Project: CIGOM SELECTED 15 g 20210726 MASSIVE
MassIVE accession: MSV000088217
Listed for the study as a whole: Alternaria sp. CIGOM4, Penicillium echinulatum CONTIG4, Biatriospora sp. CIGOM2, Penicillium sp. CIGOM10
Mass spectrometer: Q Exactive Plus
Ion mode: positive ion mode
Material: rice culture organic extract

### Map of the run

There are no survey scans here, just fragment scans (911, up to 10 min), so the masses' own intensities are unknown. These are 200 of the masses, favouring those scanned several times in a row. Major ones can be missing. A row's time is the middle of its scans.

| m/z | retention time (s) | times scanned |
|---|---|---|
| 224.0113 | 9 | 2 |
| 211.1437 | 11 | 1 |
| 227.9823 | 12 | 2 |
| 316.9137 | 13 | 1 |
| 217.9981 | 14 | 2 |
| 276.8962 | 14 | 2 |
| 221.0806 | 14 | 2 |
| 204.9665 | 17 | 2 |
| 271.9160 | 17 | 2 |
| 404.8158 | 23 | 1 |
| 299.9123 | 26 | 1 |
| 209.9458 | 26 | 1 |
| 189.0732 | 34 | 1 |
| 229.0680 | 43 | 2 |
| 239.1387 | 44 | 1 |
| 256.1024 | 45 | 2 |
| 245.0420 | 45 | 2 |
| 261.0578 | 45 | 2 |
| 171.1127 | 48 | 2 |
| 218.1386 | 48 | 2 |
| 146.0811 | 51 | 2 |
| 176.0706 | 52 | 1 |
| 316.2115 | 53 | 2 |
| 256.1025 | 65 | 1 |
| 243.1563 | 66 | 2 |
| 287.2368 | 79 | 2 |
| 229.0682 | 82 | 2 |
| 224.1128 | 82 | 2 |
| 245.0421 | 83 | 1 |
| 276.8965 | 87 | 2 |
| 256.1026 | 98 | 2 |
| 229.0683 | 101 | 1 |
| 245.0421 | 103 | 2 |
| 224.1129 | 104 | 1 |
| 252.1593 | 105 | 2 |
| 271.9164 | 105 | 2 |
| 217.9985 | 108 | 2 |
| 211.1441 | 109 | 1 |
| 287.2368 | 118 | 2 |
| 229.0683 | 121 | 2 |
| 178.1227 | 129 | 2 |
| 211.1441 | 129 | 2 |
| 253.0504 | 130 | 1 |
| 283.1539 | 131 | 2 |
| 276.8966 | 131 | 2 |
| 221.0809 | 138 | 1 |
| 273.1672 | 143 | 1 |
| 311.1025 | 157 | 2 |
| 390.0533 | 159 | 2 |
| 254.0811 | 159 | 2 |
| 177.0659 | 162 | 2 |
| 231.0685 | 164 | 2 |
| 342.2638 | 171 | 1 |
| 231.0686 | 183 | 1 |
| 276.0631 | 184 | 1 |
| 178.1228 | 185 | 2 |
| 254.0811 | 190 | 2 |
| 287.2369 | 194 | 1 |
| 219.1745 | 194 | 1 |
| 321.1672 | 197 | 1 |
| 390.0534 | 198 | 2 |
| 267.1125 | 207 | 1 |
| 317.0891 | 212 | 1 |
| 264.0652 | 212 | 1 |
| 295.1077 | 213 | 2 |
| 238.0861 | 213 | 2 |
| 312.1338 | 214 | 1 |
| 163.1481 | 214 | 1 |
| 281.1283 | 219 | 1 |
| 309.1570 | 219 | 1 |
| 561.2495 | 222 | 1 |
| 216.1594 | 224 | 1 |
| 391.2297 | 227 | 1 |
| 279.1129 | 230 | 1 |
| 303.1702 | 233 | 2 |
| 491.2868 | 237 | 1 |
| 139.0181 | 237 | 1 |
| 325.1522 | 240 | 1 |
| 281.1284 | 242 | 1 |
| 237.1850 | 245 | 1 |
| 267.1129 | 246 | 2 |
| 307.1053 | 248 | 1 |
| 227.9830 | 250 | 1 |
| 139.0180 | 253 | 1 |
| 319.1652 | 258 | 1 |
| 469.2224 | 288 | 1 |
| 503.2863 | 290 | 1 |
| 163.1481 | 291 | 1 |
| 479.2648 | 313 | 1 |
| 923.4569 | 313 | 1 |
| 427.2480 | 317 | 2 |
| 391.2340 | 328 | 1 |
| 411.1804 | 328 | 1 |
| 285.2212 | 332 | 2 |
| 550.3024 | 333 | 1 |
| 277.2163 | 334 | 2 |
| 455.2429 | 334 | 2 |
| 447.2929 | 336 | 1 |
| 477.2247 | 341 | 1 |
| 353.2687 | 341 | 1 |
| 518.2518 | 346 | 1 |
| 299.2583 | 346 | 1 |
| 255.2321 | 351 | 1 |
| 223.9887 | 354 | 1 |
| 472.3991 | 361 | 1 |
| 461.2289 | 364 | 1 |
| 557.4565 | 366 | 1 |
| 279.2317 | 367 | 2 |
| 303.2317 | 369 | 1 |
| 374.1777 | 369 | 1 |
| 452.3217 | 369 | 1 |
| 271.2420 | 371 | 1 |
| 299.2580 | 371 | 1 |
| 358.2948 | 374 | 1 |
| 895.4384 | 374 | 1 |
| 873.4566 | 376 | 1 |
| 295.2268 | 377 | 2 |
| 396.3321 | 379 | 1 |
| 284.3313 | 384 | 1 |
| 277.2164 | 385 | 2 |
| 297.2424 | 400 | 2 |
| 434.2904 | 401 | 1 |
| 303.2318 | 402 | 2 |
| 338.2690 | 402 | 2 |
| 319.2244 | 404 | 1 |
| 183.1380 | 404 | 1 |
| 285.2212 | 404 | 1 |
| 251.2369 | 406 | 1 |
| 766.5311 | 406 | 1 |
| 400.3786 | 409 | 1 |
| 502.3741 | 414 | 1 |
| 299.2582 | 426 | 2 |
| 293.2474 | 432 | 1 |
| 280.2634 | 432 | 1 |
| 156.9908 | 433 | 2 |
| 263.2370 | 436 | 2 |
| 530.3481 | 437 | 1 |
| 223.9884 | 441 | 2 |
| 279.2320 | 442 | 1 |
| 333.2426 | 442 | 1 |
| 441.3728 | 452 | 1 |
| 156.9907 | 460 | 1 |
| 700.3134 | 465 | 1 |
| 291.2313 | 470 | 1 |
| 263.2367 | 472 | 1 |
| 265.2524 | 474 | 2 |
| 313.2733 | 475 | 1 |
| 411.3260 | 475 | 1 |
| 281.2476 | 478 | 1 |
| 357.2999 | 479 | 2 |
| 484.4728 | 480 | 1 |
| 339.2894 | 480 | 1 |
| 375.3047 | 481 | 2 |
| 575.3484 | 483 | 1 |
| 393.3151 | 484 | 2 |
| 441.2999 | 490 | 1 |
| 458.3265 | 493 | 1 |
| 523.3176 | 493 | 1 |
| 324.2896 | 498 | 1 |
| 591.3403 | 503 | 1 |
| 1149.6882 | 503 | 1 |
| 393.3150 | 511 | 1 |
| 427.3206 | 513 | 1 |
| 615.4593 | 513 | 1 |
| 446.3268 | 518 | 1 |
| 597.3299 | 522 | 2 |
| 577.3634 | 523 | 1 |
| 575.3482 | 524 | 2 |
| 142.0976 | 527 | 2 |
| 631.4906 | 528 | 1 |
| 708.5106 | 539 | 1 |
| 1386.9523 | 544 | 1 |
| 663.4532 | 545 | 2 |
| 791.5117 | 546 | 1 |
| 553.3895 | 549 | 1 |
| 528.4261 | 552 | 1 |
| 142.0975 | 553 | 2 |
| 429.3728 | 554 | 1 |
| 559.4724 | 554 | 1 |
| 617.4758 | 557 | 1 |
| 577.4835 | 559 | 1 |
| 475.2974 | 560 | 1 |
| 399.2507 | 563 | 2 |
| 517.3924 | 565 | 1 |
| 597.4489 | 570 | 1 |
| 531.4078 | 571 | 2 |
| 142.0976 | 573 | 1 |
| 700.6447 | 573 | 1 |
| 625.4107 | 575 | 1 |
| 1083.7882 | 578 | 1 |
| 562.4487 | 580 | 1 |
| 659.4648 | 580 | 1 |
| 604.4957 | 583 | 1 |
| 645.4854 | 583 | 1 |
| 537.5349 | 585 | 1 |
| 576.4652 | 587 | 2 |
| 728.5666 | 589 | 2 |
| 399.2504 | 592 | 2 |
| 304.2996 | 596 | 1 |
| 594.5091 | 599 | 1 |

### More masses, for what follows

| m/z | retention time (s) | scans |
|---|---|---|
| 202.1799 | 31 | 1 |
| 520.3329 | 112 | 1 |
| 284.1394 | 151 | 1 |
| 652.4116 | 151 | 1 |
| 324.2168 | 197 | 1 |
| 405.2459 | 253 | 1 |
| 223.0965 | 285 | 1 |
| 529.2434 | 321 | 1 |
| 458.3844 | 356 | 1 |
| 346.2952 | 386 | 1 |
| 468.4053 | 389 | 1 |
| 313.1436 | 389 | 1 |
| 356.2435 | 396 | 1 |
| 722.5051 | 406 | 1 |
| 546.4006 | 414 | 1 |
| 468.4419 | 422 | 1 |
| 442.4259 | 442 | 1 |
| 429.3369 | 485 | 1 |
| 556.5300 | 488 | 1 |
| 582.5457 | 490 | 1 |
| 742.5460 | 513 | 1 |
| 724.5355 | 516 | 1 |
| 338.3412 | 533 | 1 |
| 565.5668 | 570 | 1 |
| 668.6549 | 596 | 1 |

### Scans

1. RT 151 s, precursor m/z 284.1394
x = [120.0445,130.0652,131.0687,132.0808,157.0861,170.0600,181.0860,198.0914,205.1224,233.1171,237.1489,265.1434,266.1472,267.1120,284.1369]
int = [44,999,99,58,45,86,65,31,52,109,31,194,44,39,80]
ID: Level 3: C16H17N3O2 | [M+H]+ | cyclo(L-Trp-L-Pro) or isomer | O=C1NC(Cc2c[nH]c3ccccc23)C(=O)N2CCCC12. (Organic acids and derivatives / Carboxylic acids and derivatives).
Assigned peaks: 284.1369 precursor; 170.0600 C11H8NO+; 132.0808 C9H10N+; 130.0652 C9H8N+

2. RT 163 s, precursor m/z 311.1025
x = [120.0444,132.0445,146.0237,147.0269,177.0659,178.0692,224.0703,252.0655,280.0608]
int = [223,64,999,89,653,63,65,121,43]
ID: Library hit: Cyclopenol; C17H14N2O4; [M+H]+; CN1C(=O)c2ccccc2NC(=O)C12OC2c1cccc(O)c1. A positional isomer or stereoisomer could give the same spectrum. Compound class: Benzodiazepines.
Assigned peaks: 280.0608 C16H10NO4+ loss of CH5N; 252.0655 C15H10NO3+ loss of C2H5NO; 224.0703 C14H10NO2+ loss of C3H5NO2; 177.0659 C9H9N2O2+; 132.0445 C8H6NO+; 120.0444 C7H6NO+

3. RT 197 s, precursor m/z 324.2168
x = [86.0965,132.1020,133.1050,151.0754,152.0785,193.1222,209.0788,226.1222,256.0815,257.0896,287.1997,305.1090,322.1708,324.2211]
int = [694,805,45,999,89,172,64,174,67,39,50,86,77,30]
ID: Tentatively JA-L-Ile, CCC=CCC1C(=O)CCC1CC(=O)NC(C(=O)O)C(C)CC or a related isomer (C18H29NO4, [M+H]+). Class: Carboxylic acids and derivatives.
Structure candidates for C18H29NO4 [M+H]+, most likely first: JA-L-Ile, CCC=CCC1C(=O)CCC1CC(=O)NC(C(=O)O)C(C)CC 0.45; CCC=CCC1C(=O)CCC1CC(=O)NC(CC(C)C)C(=O)O 0.15; something else 0.40
Assigned peaks: 226.1222 C15H16NO+; 193.1222 C12H17O2+; 151.0754 C9H11O2+; 132.1020 C6H14NO2+; 86.0965 C5H12N+

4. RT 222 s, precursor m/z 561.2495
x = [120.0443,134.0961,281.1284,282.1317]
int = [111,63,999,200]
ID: [2M+H]+ of C17H16N2O2, probably cyclopeptine, CN1C(=O)c2ccccc2NC(=O)C1Cc1ccccc1. Class: Benzodiazepines. This ion alone may not settle the call.
Assigned peaks: 281.1284 C17H17N2O2+; 134.0961 C9H12N+; 120.0443 C7H6NO+

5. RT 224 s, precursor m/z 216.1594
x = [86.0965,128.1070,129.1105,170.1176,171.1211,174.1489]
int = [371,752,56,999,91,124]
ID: Ethyl 3-(N-butylacetamido)propionate, CCCCN(CCC(=O)OCC)C(C)=O; C11H21NO3, [M+H]+. No standard was run. Class: Carboxylic acids and derivatives.
Structure candidates for C11H21NO3 [M+H]+, most likely first: Ethyl 3-(N-butylacetamido)propionate, CCCCN(CCC(=O)OCC)C(C)=O 0.95; something else 0.05
Assigned peaks: 174.1489 C9H20NO2+ loss of C2H2O; 170.1176 C9H16NO2+ loss of C2H6O; 128.1070 C7H14NO+ (piece *CN(CCCC)C(C)=O); 86.0965 C5H12N+

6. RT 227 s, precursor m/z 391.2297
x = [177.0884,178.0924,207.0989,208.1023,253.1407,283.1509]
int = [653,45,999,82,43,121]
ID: Hexa(methoxymethyl)melamine, COCN(COC)c1nc(N(COC)COC)nc(N(COC)COC)n1; C15H30N6O6, [M+H]+. No standard was run. Class: Organonitrogen compounds.
Structure candidates for C15H30N6O6 [M+H]+, most likely first: Hexa(methoxymethyl)melamine, COCN(COC)c1nc(N(COC)COC)nc(N(COC)COC)n1 0.92; something else 0.08
Assigned peaks: 207.0989 C8H11N6O+; 177.0884 C7H9N6+

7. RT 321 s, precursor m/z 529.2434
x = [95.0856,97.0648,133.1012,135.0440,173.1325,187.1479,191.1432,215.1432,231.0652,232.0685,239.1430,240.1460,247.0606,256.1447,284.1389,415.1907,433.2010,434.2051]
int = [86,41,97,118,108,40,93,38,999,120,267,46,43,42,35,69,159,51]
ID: Tentatively Arisugacin H, COc1ccc(-c2cc3c(c(=O)o2)CC2(O)C(C)(CCC4(O)C(C)(C)C(OC(C)=O)CC(O)C24C)O3)cc1 or a related isomer (C29H36O9, [M+H]+).
Structure candidates for C29H36O9 [M+H]+, most likely first: Arisugacin H, COc1ccc(-c2cc3c(c(=O)o2)CC2(O)C(C)(CCC4(O)C(C)(C)C(OC(C)=O)CC(O)C24C)O3)cc1 0.33; COc1ccc(-c2cc3c(c(=O)o2)C(O)C2(O)C(C)(CCC4(O)C(C)(C)CCC(OC(C)=O)C42C)O3)cc1 0.04; something else 0.63
Assigned peaks: 433.2010 C27H29O5+; 415.1907 C27H27O4+; 247.0606 C13H11O5+; 239.1430 C17H19O+; 231.0652 C13H11O4+; 191.1432 C13H19O+; 187.1479 C14H19+; 173.1325 C13H17+; 135.0440 C8H7O2+; 133.1012 C10H13+; 97.0648 C6H9O+; 95.0856 C7H11+

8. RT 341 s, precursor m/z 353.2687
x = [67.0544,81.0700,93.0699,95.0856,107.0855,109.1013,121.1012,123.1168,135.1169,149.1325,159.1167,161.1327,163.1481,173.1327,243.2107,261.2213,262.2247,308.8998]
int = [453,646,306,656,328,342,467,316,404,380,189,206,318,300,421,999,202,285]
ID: [M+H]+ of MG 18:3, C21H36O4.
Assigned peaks: 261.2213 C18H29O+ loss of C3H8O3; 243.2107 C18H27+; 173.1327 C13H17+; 163.1481 C12H19+; 161.1327 C12H17+; 159.1167 C12H15+; 149.1325 C11H17+; 135.1169 C10H15+; 123.1168 C9H15+; 121.1012 C9H13+; 109.1013 C8H13+; 107.0855 C8H11+; 95.0856 C7H11+; 93.0699 C7H9+; 81.0700 C6H9+; 67.0544 C5H7+

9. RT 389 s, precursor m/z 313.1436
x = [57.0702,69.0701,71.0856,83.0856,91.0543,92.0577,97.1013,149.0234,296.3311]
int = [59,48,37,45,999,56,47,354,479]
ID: [M+H]+ of C19H20O4; probably Benzyl butyl phthalate, CCCCOC(=O)c1ccccc1C(=O)OCc1ccccc1 or a near isomer. Class: Benzene and substituted derivatives.
Structure candidates for C19H20O4 [M+H]+, most likely first: Benzyl butyl phthalate, CCCCOC(=O)c1ccccc1C(=O)OCc1ccccc1 0.36; something else 0.64
Assigned peaks: 149.0234 C8H5O3+; 97.1013 C7H13+; 91.0543 C7H7+; 83.0856 C6H11+; 69.0701 C5H9+; 57.0702 C4H9+

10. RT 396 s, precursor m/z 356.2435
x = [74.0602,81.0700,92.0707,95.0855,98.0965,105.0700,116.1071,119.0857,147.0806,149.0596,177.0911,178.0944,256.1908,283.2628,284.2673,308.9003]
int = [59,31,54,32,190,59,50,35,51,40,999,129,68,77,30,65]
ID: [M+NH4]+ of C19H30O5, probably Piperonyl butoxide, CCCCOCCOCCOCc1cc2c(cc1CCC)OCO2.
Structure candidates for C19H30O5 [M+NH4]+, most likely first: Piperonyl butoxide, CCCCOCCOCCOCc1cc2c(cc1CCC)OCO2 0.82; CCCCOC(COCCO)Cc1cc2c(cc1CCC)OCO2 0.04; something else 0.14
Assigned peaks: 256.1908 C14H26NO3+; 177.0911 C11H13O2+ (piece *Cc1cc2c(cc1CCC)OCO2); 147.0806 C10H11O+; 105.0700 C8H9+

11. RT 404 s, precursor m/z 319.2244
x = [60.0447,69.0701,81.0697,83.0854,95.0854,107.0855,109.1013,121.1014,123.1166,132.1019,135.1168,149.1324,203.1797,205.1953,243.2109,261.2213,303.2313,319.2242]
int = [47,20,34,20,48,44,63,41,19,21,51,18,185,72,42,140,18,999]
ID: Likely the lipid FA 18:2;O (C18H32O3, [M+Na]+). This ion alone may not settle the call.
Assigned peaks: 319.2242 precursor; 261.2213 C18H29O+; 243.2109 C18H27+; 205.1953 C15H25+; 203.1797 C15H23+; 149.1324 C11H17+; 135.1168 C10H15+; 123.1166 C9H15+; 121.1014 C9H13+; 109.1013 C8H13+; 107.0855 C8H11+; 95.0854 C7H11+; 83.0854 C6H11+; 81.0697 C6H9+; 69.0701 C5H9+

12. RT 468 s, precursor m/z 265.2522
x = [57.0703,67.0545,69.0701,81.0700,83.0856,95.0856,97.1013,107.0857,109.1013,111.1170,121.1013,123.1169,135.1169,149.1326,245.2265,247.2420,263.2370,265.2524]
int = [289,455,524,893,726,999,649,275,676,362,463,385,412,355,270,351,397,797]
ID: C18H34O2, seen as [M+H-H2O]+: FA 18:1. Double-bond position and branching are not determined. Class: fatty acid.
Assigned peaks: 265.2524 precursor; 247.2420 C18H31+ loss of H2O; 149.1326 C11H17+; 135.1169 C10H15+; 123.1169 C9H15+; 121.1013 C9H13+; 111.1170 C8H15+; 109.1013 C8H13+; 107.0857 C8H11+; 97.1013 C7H13+; 95.0856 C7H11+; 83.0856 C6H11+; 81.0700 C6H9+; 69.0701 C5H9+; 67.0545 C5H7+; 57.0703 C4H9+

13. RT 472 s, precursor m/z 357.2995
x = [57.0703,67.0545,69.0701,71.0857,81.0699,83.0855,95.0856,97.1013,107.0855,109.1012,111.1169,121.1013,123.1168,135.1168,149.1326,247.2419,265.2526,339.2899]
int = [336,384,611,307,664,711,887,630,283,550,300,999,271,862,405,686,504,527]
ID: C21H40O4, seen as [M+H]+: MG 18:1. The chain is known only by its carbons and double bonds. Belongs to monoacylglycerol.
Assigned peaks: 339.2899 C21H39O3+ loss of H2O; 265.2526 C18H33O+ loss of C3H8O3; 247.2419 C18H31+; 149.1326 C11H17+; 135.1168 C10H15+; 123.1168 C9H15+; 121.1013 C9H13+; 111.1169 C8H15+; 109.1012 C8H13+; 107.0855 C8H11+; 97.1013 C7H13+; 95.0856 C7H11+; 83.0855 C6H11+; 81.0699 C6H9+; 71.0857 C5H11+; 69.0701 C5H9+; 67.0545 C5H7+; 57.0703 C4H9+

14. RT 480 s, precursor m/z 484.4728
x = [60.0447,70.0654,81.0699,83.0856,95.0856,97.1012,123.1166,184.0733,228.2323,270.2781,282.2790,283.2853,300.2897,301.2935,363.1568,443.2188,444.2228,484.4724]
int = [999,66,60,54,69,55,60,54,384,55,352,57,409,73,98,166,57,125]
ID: [M+H]+ of Cer 30:0;O2, C30H61NO3.
Assigned peaks: 484.4724 precursor; 300.2897 C18H38NO2+; 282.2790 C18H36NO+; 228.2323 C14H30NO+; 123.1166 C9H15+; 97.1012 C7H13+; 95.0856 C7H11+; 83.0856 C6H11+; 81.0699 C6H9+; 70.0654 C4H8N+; 60.0447 C2H6NO+

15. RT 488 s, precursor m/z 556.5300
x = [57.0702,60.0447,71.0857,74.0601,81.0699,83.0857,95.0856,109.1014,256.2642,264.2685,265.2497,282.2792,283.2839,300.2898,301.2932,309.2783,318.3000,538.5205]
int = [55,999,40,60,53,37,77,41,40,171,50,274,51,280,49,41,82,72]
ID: Likely the lipid Cer 34:0;O3 (C34H69NO4, [M+H]+).
Assigned peaks: 538.5205 C34H68NO3+ loss of H2O; 318.3000 C18H40NO3+; 300.2898 C18H38NO2+; 282.2792 C18H36NO+; 264.2685 C18H34N+; 256.2642 C16H34NO+; 109.1014 C8H13+; 95.0856 C7H11+; 81.0699 C6H9+; 74.0601 C3H8NO+; 71.0857 C5H11+; 60.0447 C2H6NO+; 57.0702 C4H9+

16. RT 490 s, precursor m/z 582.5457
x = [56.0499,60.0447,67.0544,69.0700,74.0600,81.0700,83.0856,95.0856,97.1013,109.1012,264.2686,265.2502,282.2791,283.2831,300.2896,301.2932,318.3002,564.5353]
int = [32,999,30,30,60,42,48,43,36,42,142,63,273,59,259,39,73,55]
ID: A weak lead: Cer 36:1;O3, C36H71NO4, [M+H]+.
Assigned peaks: 564.5353 C36H70NO3+ loss of H2O; 318.3002 C18H40NO3+; 300.2896 C18H38NO2+; 282.2791 C18H36NO+; 264.2686 C18H34N+; 109.1012 C8H13+; 95.0856 C7H11+; 83.0856 C6H11+; 81.0700 C6H9+; 74.0600 C3H8NO+; 60.0447 C2H6NO+

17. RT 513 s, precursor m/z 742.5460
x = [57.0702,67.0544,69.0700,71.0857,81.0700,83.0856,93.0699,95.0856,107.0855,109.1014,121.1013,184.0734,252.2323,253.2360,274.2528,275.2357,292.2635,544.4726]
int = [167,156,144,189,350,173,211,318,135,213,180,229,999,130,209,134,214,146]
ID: A weak lead: HexCer 35:3;O4, C41H75NO10, [M+H]+.
Assigned peaks: 544.4726 C35H62NO3+; 292.2635 C19H34NO+; 274.2528 C19H32N+; 252.2323 C16H30NO+; 121.1013 C9H13+; 109.1014 C8H13+; 107.0855 C8H11+; 95.0856 C7H11+; 93.0699 C7H9+; 83.0856 C6H11+; 81.0700 C6H9+; 71.0857 C5H11+; 69.0700 C5H9+; 67.0544 C5H7+; 57.0702 C4H9+

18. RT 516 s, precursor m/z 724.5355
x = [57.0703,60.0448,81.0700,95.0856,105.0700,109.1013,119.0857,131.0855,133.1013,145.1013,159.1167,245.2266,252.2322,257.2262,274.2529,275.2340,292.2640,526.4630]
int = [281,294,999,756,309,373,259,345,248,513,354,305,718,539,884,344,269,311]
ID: Comes out with scan 17, and the two masses fit one molecule, C41H75NO10, as [M+H]+ there and [M+H-H2O]+ here. Without that clue: Likely the lipid HexCer 35:4;O3 (C41H73NO9, [M+H]+).
Assigned peaks: 526.4630 C35H60NO2+; 292.2640 C19H34NO+; 274.2529 C19H32N+; 257.2262 C19H29+; 252.2322 C16H30NO+; 245.2266 C18H29+; 159.1167 C12H15+; 145.1013 C11H13+; 133.1013 C10H13+; 131.0855 C10H11+; 119.0857 C9H11+; 109.1013 C8H13+; 105.0700 C8H9+; 95.0856 C7H11+; 81.0700 C6H9+; 60.0448 C2H6NO+; 57.0703 C4H9+

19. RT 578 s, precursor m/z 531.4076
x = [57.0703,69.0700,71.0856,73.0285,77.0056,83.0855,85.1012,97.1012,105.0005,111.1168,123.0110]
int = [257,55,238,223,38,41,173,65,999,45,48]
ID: [M+H]+ of C30H58O5S; probably CCCCCCCCCCCCOC(=O)CCSCCC(=O)OCCCCCCC(O)CCCCC or a near isomer. Class: Carboxylic acids and derivatives.
Assigned peaks: 123.0110 C3H7O3S+; 111.1168 C8H15+; 105.0005 C3H5O2S+; 97.1012 C7H13+; 85.1012 C6H13+; 83.0855 C6H11+; 73.0285 C3H5O2+; 71.0856 C5H11+; 69.0700 C5H9+; 57.0703 C4H9+

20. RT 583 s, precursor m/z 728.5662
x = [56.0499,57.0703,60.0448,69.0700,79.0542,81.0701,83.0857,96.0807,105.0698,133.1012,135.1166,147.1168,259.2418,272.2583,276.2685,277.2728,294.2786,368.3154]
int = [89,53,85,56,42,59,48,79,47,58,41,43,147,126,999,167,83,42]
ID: [M+H]+ of HexCer 35:2;O3, C41H77NO9.
Assigned peaks: 368.3154 C22H42NO3+; 294.2786 C19H36NO+; 276.2685 C19H34N+; 272.2583 C16H34NO2+; 259.2418 C19H31+; 147.1168 C11H15+; 135.1166 C10H15+; 133.1012 C10H13+; 105.0698 C8H9+; 96.0807 C6H10N+; 83.0857 C6H11+; 81.0701 C6H9+; 79.0542 C6H7+; 69.0700 C5H9+; 60.0448 C2H6NO+; 57.0703 C4H9+; 56.0499 C3H6N+

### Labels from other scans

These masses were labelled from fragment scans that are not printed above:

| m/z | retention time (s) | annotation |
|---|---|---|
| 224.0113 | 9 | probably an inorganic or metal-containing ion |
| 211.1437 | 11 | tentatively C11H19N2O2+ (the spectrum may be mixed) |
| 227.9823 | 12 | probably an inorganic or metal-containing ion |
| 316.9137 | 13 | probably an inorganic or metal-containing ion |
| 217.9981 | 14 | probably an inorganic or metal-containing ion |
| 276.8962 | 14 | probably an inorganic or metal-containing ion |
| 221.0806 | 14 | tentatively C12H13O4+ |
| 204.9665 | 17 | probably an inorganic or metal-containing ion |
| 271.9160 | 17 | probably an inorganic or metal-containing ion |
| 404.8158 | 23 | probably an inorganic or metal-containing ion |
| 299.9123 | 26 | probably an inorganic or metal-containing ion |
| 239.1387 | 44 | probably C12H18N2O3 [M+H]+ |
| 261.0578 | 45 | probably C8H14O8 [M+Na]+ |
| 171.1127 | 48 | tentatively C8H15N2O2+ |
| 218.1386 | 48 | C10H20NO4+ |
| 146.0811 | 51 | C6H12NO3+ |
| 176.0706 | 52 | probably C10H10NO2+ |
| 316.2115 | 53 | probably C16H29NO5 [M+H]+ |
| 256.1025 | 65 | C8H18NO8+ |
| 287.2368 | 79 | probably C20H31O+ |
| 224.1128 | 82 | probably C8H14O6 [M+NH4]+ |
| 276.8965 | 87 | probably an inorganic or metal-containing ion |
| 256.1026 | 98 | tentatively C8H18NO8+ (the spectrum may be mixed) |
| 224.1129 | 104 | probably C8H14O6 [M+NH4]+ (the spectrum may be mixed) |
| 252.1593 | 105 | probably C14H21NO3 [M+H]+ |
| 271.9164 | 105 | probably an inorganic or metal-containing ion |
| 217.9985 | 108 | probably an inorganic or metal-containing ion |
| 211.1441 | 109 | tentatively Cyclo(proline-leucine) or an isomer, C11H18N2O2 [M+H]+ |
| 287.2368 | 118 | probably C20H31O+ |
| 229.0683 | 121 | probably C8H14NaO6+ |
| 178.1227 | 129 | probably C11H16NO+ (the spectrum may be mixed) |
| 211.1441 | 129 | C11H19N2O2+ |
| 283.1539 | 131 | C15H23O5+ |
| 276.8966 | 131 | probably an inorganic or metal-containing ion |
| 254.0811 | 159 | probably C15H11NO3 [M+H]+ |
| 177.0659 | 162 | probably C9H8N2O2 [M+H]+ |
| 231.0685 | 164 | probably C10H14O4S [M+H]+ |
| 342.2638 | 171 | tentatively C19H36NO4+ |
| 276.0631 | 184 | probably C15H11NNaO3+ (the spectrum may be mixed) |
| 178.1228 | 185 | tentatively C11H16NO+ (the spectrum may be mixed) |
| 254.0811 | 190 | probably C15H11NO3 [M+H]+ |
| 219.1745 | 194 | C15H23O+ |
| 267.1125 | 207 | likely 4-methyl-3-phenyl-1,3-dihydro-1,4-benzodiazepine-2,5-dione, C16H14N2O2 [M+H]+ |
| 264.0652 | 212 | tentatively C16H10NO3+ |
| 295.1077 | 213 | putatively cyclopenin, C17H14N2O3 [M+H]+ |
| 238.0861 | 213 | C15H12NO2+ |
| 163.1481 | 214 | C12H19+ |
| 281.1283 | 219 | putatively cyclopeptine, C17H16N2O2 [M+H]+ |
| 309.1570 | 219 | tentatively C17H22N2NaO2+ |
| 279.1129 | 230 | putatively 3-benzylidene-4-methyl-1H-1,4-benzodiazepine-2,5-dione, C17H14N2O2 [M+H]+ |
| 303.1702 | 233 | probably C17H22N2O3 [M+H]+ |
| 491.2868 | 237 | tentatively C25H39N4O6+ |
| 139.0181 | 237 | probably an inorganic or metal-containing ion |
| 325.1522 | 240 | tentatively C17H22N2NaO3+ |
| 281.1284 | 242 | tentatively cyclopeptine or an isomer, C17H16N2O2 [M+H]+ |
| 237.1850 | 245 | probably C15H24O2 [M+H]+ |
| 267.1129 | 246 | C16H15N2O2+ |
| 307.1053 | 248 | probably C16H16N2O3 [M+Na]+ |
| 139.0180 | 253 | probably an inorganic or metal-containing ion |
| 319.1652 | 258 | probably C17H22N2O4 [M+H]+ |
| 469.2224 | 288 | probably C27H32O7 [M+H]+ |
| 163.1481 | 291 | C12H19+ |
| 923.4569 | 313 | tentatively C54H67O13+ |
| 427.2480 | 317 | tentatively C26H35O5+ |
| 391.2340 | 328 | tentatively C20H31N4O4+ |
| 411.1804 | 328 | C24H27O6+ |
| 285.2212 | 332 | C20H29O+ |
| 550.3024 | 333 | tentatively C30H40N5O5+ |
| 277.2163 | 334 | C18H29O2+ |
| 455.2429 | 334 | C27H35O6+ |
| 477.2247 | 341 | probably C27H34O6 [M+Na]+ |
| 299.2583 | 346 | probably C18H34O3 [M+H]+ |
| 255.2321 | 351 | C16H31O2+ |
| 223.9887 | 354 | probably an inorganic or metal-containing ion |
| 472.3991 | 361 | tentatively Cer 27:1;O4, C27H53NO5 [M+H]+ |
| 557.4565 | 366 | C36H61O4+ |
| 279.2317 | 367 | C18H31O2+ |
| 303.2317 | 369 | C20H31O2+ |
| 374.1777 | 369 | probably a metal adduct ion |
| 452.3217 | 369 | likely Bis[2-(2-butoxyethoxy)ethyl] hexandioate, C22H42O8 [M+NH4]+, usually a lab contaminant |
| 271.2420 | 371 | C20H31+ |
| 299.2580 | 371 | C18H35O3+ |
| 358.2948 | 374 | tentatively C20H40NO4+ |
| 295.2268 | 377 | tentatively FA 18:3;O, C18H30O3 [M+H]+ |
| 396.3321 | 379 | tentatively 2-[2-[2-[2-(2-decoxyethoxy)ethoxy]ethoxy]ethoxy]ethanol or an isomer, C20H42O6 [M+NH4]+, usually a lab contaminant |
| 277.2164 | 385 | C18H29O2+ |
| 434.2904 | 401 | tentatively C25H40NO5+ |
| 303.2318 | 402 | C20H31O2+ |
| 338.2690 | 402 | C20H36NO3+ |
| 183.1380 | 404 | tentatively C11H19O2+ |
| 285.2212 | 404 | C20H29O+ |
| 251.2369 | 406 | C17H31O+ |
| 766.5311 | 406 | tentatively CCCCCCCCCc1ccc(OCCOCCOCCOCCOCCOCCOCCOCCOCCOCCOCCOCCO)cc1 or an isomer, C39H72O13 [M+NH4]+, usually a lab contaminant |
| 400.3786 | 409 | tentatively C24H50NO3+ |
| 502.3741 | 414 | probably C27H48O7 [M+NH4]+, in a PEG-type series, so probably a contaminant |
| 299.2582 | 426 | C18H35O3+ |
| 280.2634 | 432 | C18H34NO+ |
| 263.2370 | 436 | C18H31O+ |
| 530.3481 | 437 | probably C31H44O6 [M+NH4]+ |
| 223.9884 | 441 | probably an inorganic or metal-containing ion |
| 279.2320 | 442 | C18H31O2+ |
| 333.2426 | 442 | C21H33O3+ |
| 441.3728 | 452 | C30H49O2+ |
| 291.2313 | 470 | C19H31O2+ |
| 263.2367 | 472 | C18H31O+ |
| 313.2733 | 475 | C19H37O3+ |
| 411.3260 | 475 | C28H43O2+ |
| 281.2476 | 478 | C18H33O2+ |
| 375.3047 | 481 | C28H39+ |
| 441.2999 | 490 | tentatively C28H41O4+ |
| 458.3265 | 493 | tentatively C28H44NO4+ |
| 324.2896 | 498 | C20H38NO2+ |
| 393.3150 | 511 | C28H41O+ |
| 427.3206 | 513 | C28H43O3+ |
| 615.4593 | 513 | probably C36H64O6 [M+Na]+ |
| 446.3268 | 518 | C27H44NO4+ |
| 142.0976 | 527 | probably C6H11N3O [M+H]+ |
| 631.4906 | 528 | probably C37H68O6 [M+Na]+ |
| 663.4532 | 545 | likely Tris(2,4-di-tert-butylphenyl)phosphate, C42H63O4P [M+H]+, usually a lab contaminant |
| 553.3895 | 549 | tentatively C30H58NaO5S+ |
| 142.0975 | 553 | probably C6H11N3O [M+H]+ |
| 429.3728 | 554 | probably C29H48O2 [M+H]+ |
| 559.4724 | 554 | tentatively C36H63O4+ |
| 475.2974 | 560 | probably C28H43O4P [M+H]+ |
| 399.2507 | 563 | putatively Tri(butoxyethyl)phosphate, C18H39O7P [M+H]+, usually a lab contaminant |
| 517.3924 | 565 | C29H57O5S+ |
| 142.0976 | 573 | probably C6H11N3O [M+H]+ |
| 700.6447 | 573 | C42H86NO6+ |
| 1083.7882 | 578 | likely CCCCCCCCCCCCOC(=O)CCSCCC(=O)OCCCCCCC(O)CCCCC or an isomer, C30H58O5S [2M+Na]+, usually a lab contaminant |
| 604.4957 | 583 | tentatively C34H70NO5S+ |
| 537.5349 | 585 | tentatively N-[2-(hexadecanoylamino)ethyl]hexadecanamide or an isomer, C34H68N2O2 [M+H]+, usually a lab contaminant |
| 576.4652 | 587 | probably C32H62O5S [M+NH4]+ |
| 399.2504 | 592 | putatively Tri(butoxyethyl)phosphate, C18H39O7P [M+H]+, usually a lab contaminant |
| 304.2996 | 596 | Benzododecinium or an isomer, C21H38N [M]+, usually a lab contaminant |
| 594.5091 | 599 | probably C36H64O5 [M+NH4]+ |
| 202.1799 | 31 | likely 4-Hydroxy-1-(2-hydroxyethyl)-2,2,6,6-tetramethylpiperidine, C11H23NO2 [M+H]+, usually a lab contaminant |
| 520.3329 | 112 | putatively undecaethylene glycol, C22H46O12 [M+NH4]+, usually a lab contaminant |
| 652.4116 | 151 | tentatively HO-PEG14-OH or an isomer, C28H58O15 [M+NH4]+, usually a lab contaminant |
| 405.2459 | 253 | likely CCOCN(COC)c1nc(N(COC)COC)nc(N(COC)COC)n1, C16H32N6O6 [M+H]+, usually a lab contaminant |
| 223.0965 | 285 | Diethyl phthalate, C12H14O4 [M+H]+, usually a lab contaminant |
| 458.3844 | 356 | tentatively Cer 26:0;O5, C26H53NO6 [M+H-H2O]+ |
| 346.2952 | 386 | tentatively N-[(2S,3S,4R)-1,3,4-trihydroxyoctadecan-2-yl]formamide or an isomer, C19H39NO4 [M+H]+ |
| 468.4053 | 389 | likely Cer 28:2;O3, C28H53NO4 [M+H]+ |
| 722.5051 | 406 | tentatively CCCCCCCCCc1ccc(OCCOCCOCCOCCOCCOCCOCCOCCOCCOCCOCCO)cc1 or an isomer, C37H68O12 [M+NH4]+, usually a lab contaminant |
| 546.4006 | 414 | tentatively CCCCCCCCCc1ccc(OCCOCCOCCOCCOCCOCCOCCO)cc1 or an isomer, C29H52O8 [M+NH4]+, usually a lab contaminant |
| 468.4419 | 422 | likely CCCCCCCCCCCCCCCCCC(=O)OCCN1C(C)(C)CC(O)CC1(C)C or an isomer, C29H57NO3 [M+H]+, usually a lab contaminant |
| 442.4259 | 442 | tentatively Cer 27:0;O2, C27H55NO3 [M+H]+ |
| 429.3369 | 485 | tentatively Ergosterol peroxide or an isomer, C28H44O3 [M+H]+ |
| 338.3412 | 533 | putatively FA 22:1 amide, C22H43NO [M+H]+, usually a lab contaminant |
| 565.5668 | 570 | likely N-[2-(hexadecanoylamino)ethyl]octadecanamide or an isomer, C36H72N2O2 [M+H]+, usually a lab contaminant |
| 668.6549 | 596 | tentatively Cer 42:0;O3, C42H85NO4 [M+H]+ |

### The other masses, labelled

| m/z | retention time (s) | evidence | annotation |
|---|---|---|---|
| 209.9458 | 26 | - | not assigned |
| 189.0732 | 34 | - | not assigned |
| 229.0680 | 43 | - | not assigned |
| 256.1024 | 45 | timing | probably [M+NH4]+ of the molecule that gives 261.0578 (C8H14O8) |
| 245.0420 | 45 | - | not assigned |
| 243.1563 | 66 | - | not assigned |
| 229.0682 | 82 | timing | probably [M+Na]+ of the molecule that gives 224.1128 (C8H14O6) |
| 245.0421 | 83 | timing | probably [M+K]+ of the molecule that gives 224.1128 (C8H14O6) |
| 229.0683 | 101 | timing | probably [M+Na]+ of the molecule that gives 224.1129 (C8H14O6) |
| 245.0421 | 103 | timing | probably [M+K]+ of the molecule that gives 224.1129 (C8H14O6) |
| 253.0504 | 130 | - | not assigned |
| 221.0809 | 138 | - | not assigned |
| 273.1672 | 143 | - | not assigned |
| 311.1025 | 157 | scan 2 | putatively Cyclopenol, C17H14N2O4 [M+H]+ |
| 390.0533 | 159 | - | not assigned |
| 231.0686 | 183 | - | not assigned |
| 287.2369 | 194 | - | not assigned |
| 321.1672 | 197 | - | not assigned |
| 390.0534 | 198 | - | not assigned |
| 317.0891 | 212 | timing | probably [M+Na]+ of the molecule that gives 295.1077 (putatively cyclopenin) |
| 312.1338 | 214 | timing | probably [M+NH4]+ of the molecule that gives 295.1077 (putatively cyclopenin) |
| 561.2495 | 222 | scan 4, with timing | probably [2M+H]+ of the molecule that gives 281.1283 (putatively cyclopeptine) |
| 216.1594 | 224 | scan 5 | Ethyl 3-(N-butylacetamido)propionate, C11H21NO3 [M+H]+ |
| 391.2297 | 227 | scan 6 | Hexa(methoxymethyl)melamine, C15H30N6O6 [M+H]+, usually a lab contaminant |
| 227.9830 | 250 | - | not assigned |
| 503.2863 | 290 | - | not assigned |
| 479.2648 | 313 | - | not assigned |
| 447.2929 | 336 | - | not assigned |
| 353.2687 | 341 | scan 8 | MG 18:3, C21H36O4 [M+H]+ |
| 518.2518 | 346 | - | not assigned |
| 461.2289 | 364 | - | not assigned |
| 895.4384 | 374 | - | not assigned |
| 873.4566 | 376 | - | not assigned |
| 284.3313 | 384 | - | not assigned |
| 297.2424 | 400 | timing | probably [M+H]+ of the molecule that gives 319.2244 (likely FA 18:2;O) |
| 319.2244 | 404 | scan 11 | likely FA 18:2;O, C18H32O3 [M+Na]+ |
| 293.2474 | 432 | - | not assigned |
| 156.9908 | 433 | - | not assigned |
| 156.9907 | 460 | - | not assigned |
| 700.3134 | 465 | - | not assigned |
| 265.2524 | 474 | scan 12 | putatively FA 18:1, C18H34O2 [M+H-H2O]+ |
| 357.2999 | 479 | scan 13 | putatively MG 18:1, C21H40O4 [M+H]+ |
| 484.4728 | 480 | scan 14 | Cer 30:0;O2, C30H61NO3 [M+H]+ |
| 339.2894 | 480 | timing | probably [M+H-H2O]+ of the molecule that gives 357.2999 (putatively MG 18:1) |
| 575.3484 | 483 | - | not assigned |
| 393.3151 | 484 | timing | probably [M+H-2H2O]+ of the molecule that gives 429.3369 (tentatively Ergosterol peroxide or an isomer) |
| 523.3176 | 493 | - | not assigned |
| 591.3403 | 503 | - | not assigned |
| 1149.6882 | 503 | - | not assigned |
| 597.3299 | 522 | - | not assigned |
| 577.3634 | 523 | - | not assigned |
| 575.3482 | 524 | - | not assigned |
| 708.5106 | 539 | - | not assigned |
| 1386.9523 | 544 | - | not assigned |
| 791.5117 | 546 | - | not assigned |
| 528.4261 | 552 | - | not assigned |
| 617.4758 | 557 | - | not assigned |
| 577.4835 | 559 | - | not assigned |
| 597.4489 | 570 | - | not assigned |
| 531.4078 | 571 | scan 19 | likely CCCCCCCCCCCCOC(=O)CCSCCC(=O)OCCCCCCC(O)CCCCC or an isomer, C30H58O5S [M+H]+, usually a lab contaminant |
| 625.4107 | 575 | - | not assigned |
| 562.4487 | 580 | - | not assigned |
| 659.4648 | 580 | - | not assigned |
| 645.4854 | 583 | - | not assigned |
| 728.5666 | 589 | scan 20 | HexCer 35:2;O3, C41H77NO9 [M+H]+ |
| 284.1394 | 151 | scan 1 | tentatively cyclo(L-Trp-L-Pro) or an isomer, C16H17N3O2 [M+H]+ |
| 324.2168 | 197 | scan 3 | tentatively JA-L-Ile or an isomer, C18H29NO4 [M+H]+ |
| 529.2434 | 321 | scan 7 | tentatively Arisugacin H or an isomer, C29H36O9 [M+H]+ |
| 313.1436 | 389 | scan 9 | likely Benzyl butyl phthalate or an isomer, C19H20O4 [M+H]+, usually a lab contaminant |
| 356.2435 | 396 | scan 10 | likely Piperonyl butoxide, C19H30O5 [M+NH4]+ |
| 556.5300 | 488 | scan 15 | likely Cer 34:0;O3, C34H69NO4 [M+H]+ |
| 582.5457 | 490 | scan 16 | tentatively Cer 36:1;O3, C36H71NO4 [M+H]+ |
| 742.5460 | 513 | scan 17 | tentatively HexCer 35:3;O4, C41H75NO10 [M+H]+ |
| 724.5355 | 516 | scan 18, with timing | likely HexCer 35:4;O3, C41H73NO9 [M+H]+, though it may just be [M+H-H2O]+ of the molecule that gives 742.5460 (tentatively HexCer 35:3;O4) |

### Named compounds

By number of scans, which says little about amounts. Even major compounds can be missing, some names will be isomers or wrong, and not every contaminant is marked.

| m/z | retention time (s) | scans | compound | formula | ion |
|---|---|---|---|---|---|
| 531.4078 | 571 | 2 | likely CCCCCCCCCCCCOC(=O)CCSCCC(=O)OCCCCCCC(O)CCCCC or an isomer, usually a lab contaminant | C30H58O5S | [M+H]+ |
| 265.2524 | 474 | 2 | putatively FA 18:1 | C18H34O2 | [M+H-H2O]+ |
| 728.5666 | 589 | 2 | HexCer 35:2;O3 | C41H77NO9 | [M+H]+ |
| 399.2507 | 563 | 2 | putatively Tri(butoxyethyl)phosphate, usually a lab contaminant | C18H39O7P | [M+H]+ |
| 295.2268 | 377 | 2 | tentatively FA 18:3;O | C18H30O3 | [M+H]+ |
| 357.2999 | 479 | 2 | putatively MG 18:1 | C21H40O4 | [M+H]+ |
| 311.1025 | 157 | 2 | putatively Cyclopenol | C17H14N2O4 | [M+H]+ |
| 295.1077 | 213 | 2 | putatively cyclopenin | C17H14N2O3 | [M+H]+ |
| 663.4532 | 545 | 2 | likely Tris(2,4-di-tert-butylphenyl)phosphate, usually a lab contaminant | C42H63O4P | [M+H]+ |
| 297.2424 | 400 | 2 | likely FA 18:2;O | C18H32O3 | probably [M+H]+ |
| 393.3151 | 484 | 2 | tentatively Ergosterol peroxide or an isomer | C28H44O3 | probably [M+H-2H2O]+ |
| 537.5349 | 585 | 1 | tentatively N-[2-(hexadecanoylamino)ethyl]hexadecanamide or an isomer, usually a lab contaminant | C34H68N2O2 | [M+H]+ |
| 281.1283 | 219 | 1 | putatively cyclopeptine | C17H16N2O2 | [M+H]+ |
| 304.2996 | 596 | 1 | Benzododecinium or an isomer, usually a lab contaminant | C21H38N | [M]+ |
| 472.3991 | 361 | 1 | tentatively Cer 27:1;O4 | C27H53NO5 | [M+H]+ |
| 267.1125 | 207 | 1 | likely 4-methyl-3-phenyl-1,3-dihydro-1,4-benzodiazepine-2,5-dione | C16H14N2O2 | [M+H]+ |
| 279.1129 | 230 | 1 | putatively 3-benzylidene-4-methyl-1H-1,4-benzodiazepine-2,5-dione | C17H14N2O2 | [M+H]+ |
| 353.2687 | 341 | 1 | MG 18:3 | C21H36O4 | [M+H]+ |
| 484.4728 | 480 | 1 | Cer 30:0;O2 | C30H61NO3 | [M+H]+ |
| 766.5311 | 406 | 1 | tentatively CCCCCCCCCc1ccc(OCCOCCOCCOCCOCCOCCOCCOCCOCCOCCOCCOCCO)cc1 or an isomer, usually a lab contaminant | C39H72O13 | [M+NH4]+ |
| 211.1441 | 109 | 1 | tentatively Cyclo(proline-leucine) or an isomer | C11H18N2O2 | [M+H]+ |
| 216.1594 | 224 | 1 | Ethyl 3-(N-butylacetamido)propionate | C11H21NO3 | [M+H]+ |
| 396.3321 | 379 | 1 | tentatively 2-[2-[2-[2-(2-decoxyethoxy)ethoxy]ethoxy]ethoxy]ethanol or an isomer, usually a lab contaminant | C20H42O6 | [M+NH4]+ |
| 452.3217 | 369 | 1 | likely Bis[2-(2-butoxyethoxy)ethyl] hexandioate, usually a lab contaminant | C22H42O8 | [M+NH4]+ |
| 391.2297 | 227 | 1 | Hexa(methoxymethyl)melamine, usually a lab contaminant | C15H30N6O6 | [M+H]+ |
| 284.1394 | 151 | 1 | tentatively cyclo(L-Trp-L-Pro) or an isomer | C16H17N3O2 | [M+H]+ |
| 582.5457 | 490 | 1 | tentatively Cer 36:1;O3 | C36H71NO4 | [M+H]+ |
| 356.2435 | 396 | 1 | likely Piperonyl butoxide | C19H30O5 | [M+NH4]+ |
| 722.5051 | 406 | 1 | tentatively CCCCCCCCCc1ccc(OCCOCCOCCOCCOCCOCCOCCOCCOCCOCCOCCO)cc1 or an isomer, usually a lab contaminant | C37H68O12 | [M+NH4]+ |
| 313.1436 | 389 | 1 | likely Benzyl butyl phthalate or an isomer, usually a lab contaminant | C19H20O4 | [M+H]+ |
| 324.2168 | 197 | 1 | tentatively JA-L-Ile or an isomer | C18H29NO4 | [M+H]+ |
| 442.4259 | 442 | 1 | tentatively Cer 27:0;O2 | C27H55NO3 | [M+H]+ |
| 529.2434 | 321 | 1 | tentatively Arisugacin H or an isomer | C29H36O9 | [M+H]+ |
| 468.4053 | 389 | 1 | likely Cer 28:2;O3 | C28H53NO4 | [M+H]+ |
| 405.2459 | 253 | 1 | likely CCOCN(COC)c1nc(N(COC)COC)nc(N(COC)COC)n1, usually a lab contaminant | C16H32N6O6 | [M+H]+ |
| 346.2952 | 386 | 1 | tentatively N-[(2S,3S,4R)-1,3,4-trihydroxyoctadecan-2-yl]formamide or an isomer | C19H39NO4 | [M+H]+ |
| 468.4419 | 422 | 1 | likely CCCCCCCCCCCCCCCCCC(=O)OCCN1C(C)(C)CC(O)CC1(C)C or an isomer, usually a lab contaminant | C29H57NO3 | [M+H]+ |
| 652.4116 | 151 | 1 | tentatively HO-PEG14-OH or an isomer, usually a lab contaminant | C28H58O15 | [M+NH4]+ |
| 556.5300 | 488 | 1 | likely Cer 34:0;O3 | C34H69NO4 | [M+H]+ |
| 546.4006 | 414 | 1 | tentatively CCCCCCCCCc1ccc(OCCOCCOCCOCCOCCOCCOCCO)cc1 or an isomer, usually a lab contaminant | C29H52O8 | [M+NH4]+ |
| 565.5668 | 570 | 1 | likely N-[2-(hexadecanoylamino)ethyl]octadecanamide or an isomer, usually a lab contaminant | C36H72N2O2 | [M+H]+ |
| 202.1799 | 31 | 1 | likely 4-Hydroxy-1-(2-hydroxyethyl)-2,2,6,6-tetramethylpiperidine, usually a lab contaminant | C11H23NO2 | [M+H]+ |
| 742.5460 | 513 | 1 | tentatively HexCer 35:3;O4 | C41H75NO10 | [M+H]+ |
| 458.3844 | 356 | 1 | tentatively Cer 26:0;O5 | C26H53NO6 | [M+H-H2O]+ |
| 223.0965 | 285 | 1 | Diethyl phthalate, usually a lab contaminant | C12H14O4 | [M+H]+ |
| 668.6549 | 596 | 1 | tentatively Cer 42:0;O3 | C42H85NO4 | [M+H]+ |
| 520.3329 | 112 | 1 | putatively undecaethylene glycol, usually a lab contaminant | C22H46O12 | [M+NH4]+ |
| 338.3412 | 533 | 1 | putatively FA 22:1 amide, usually a lab contaminant | C22H43NO | [M+H]+ |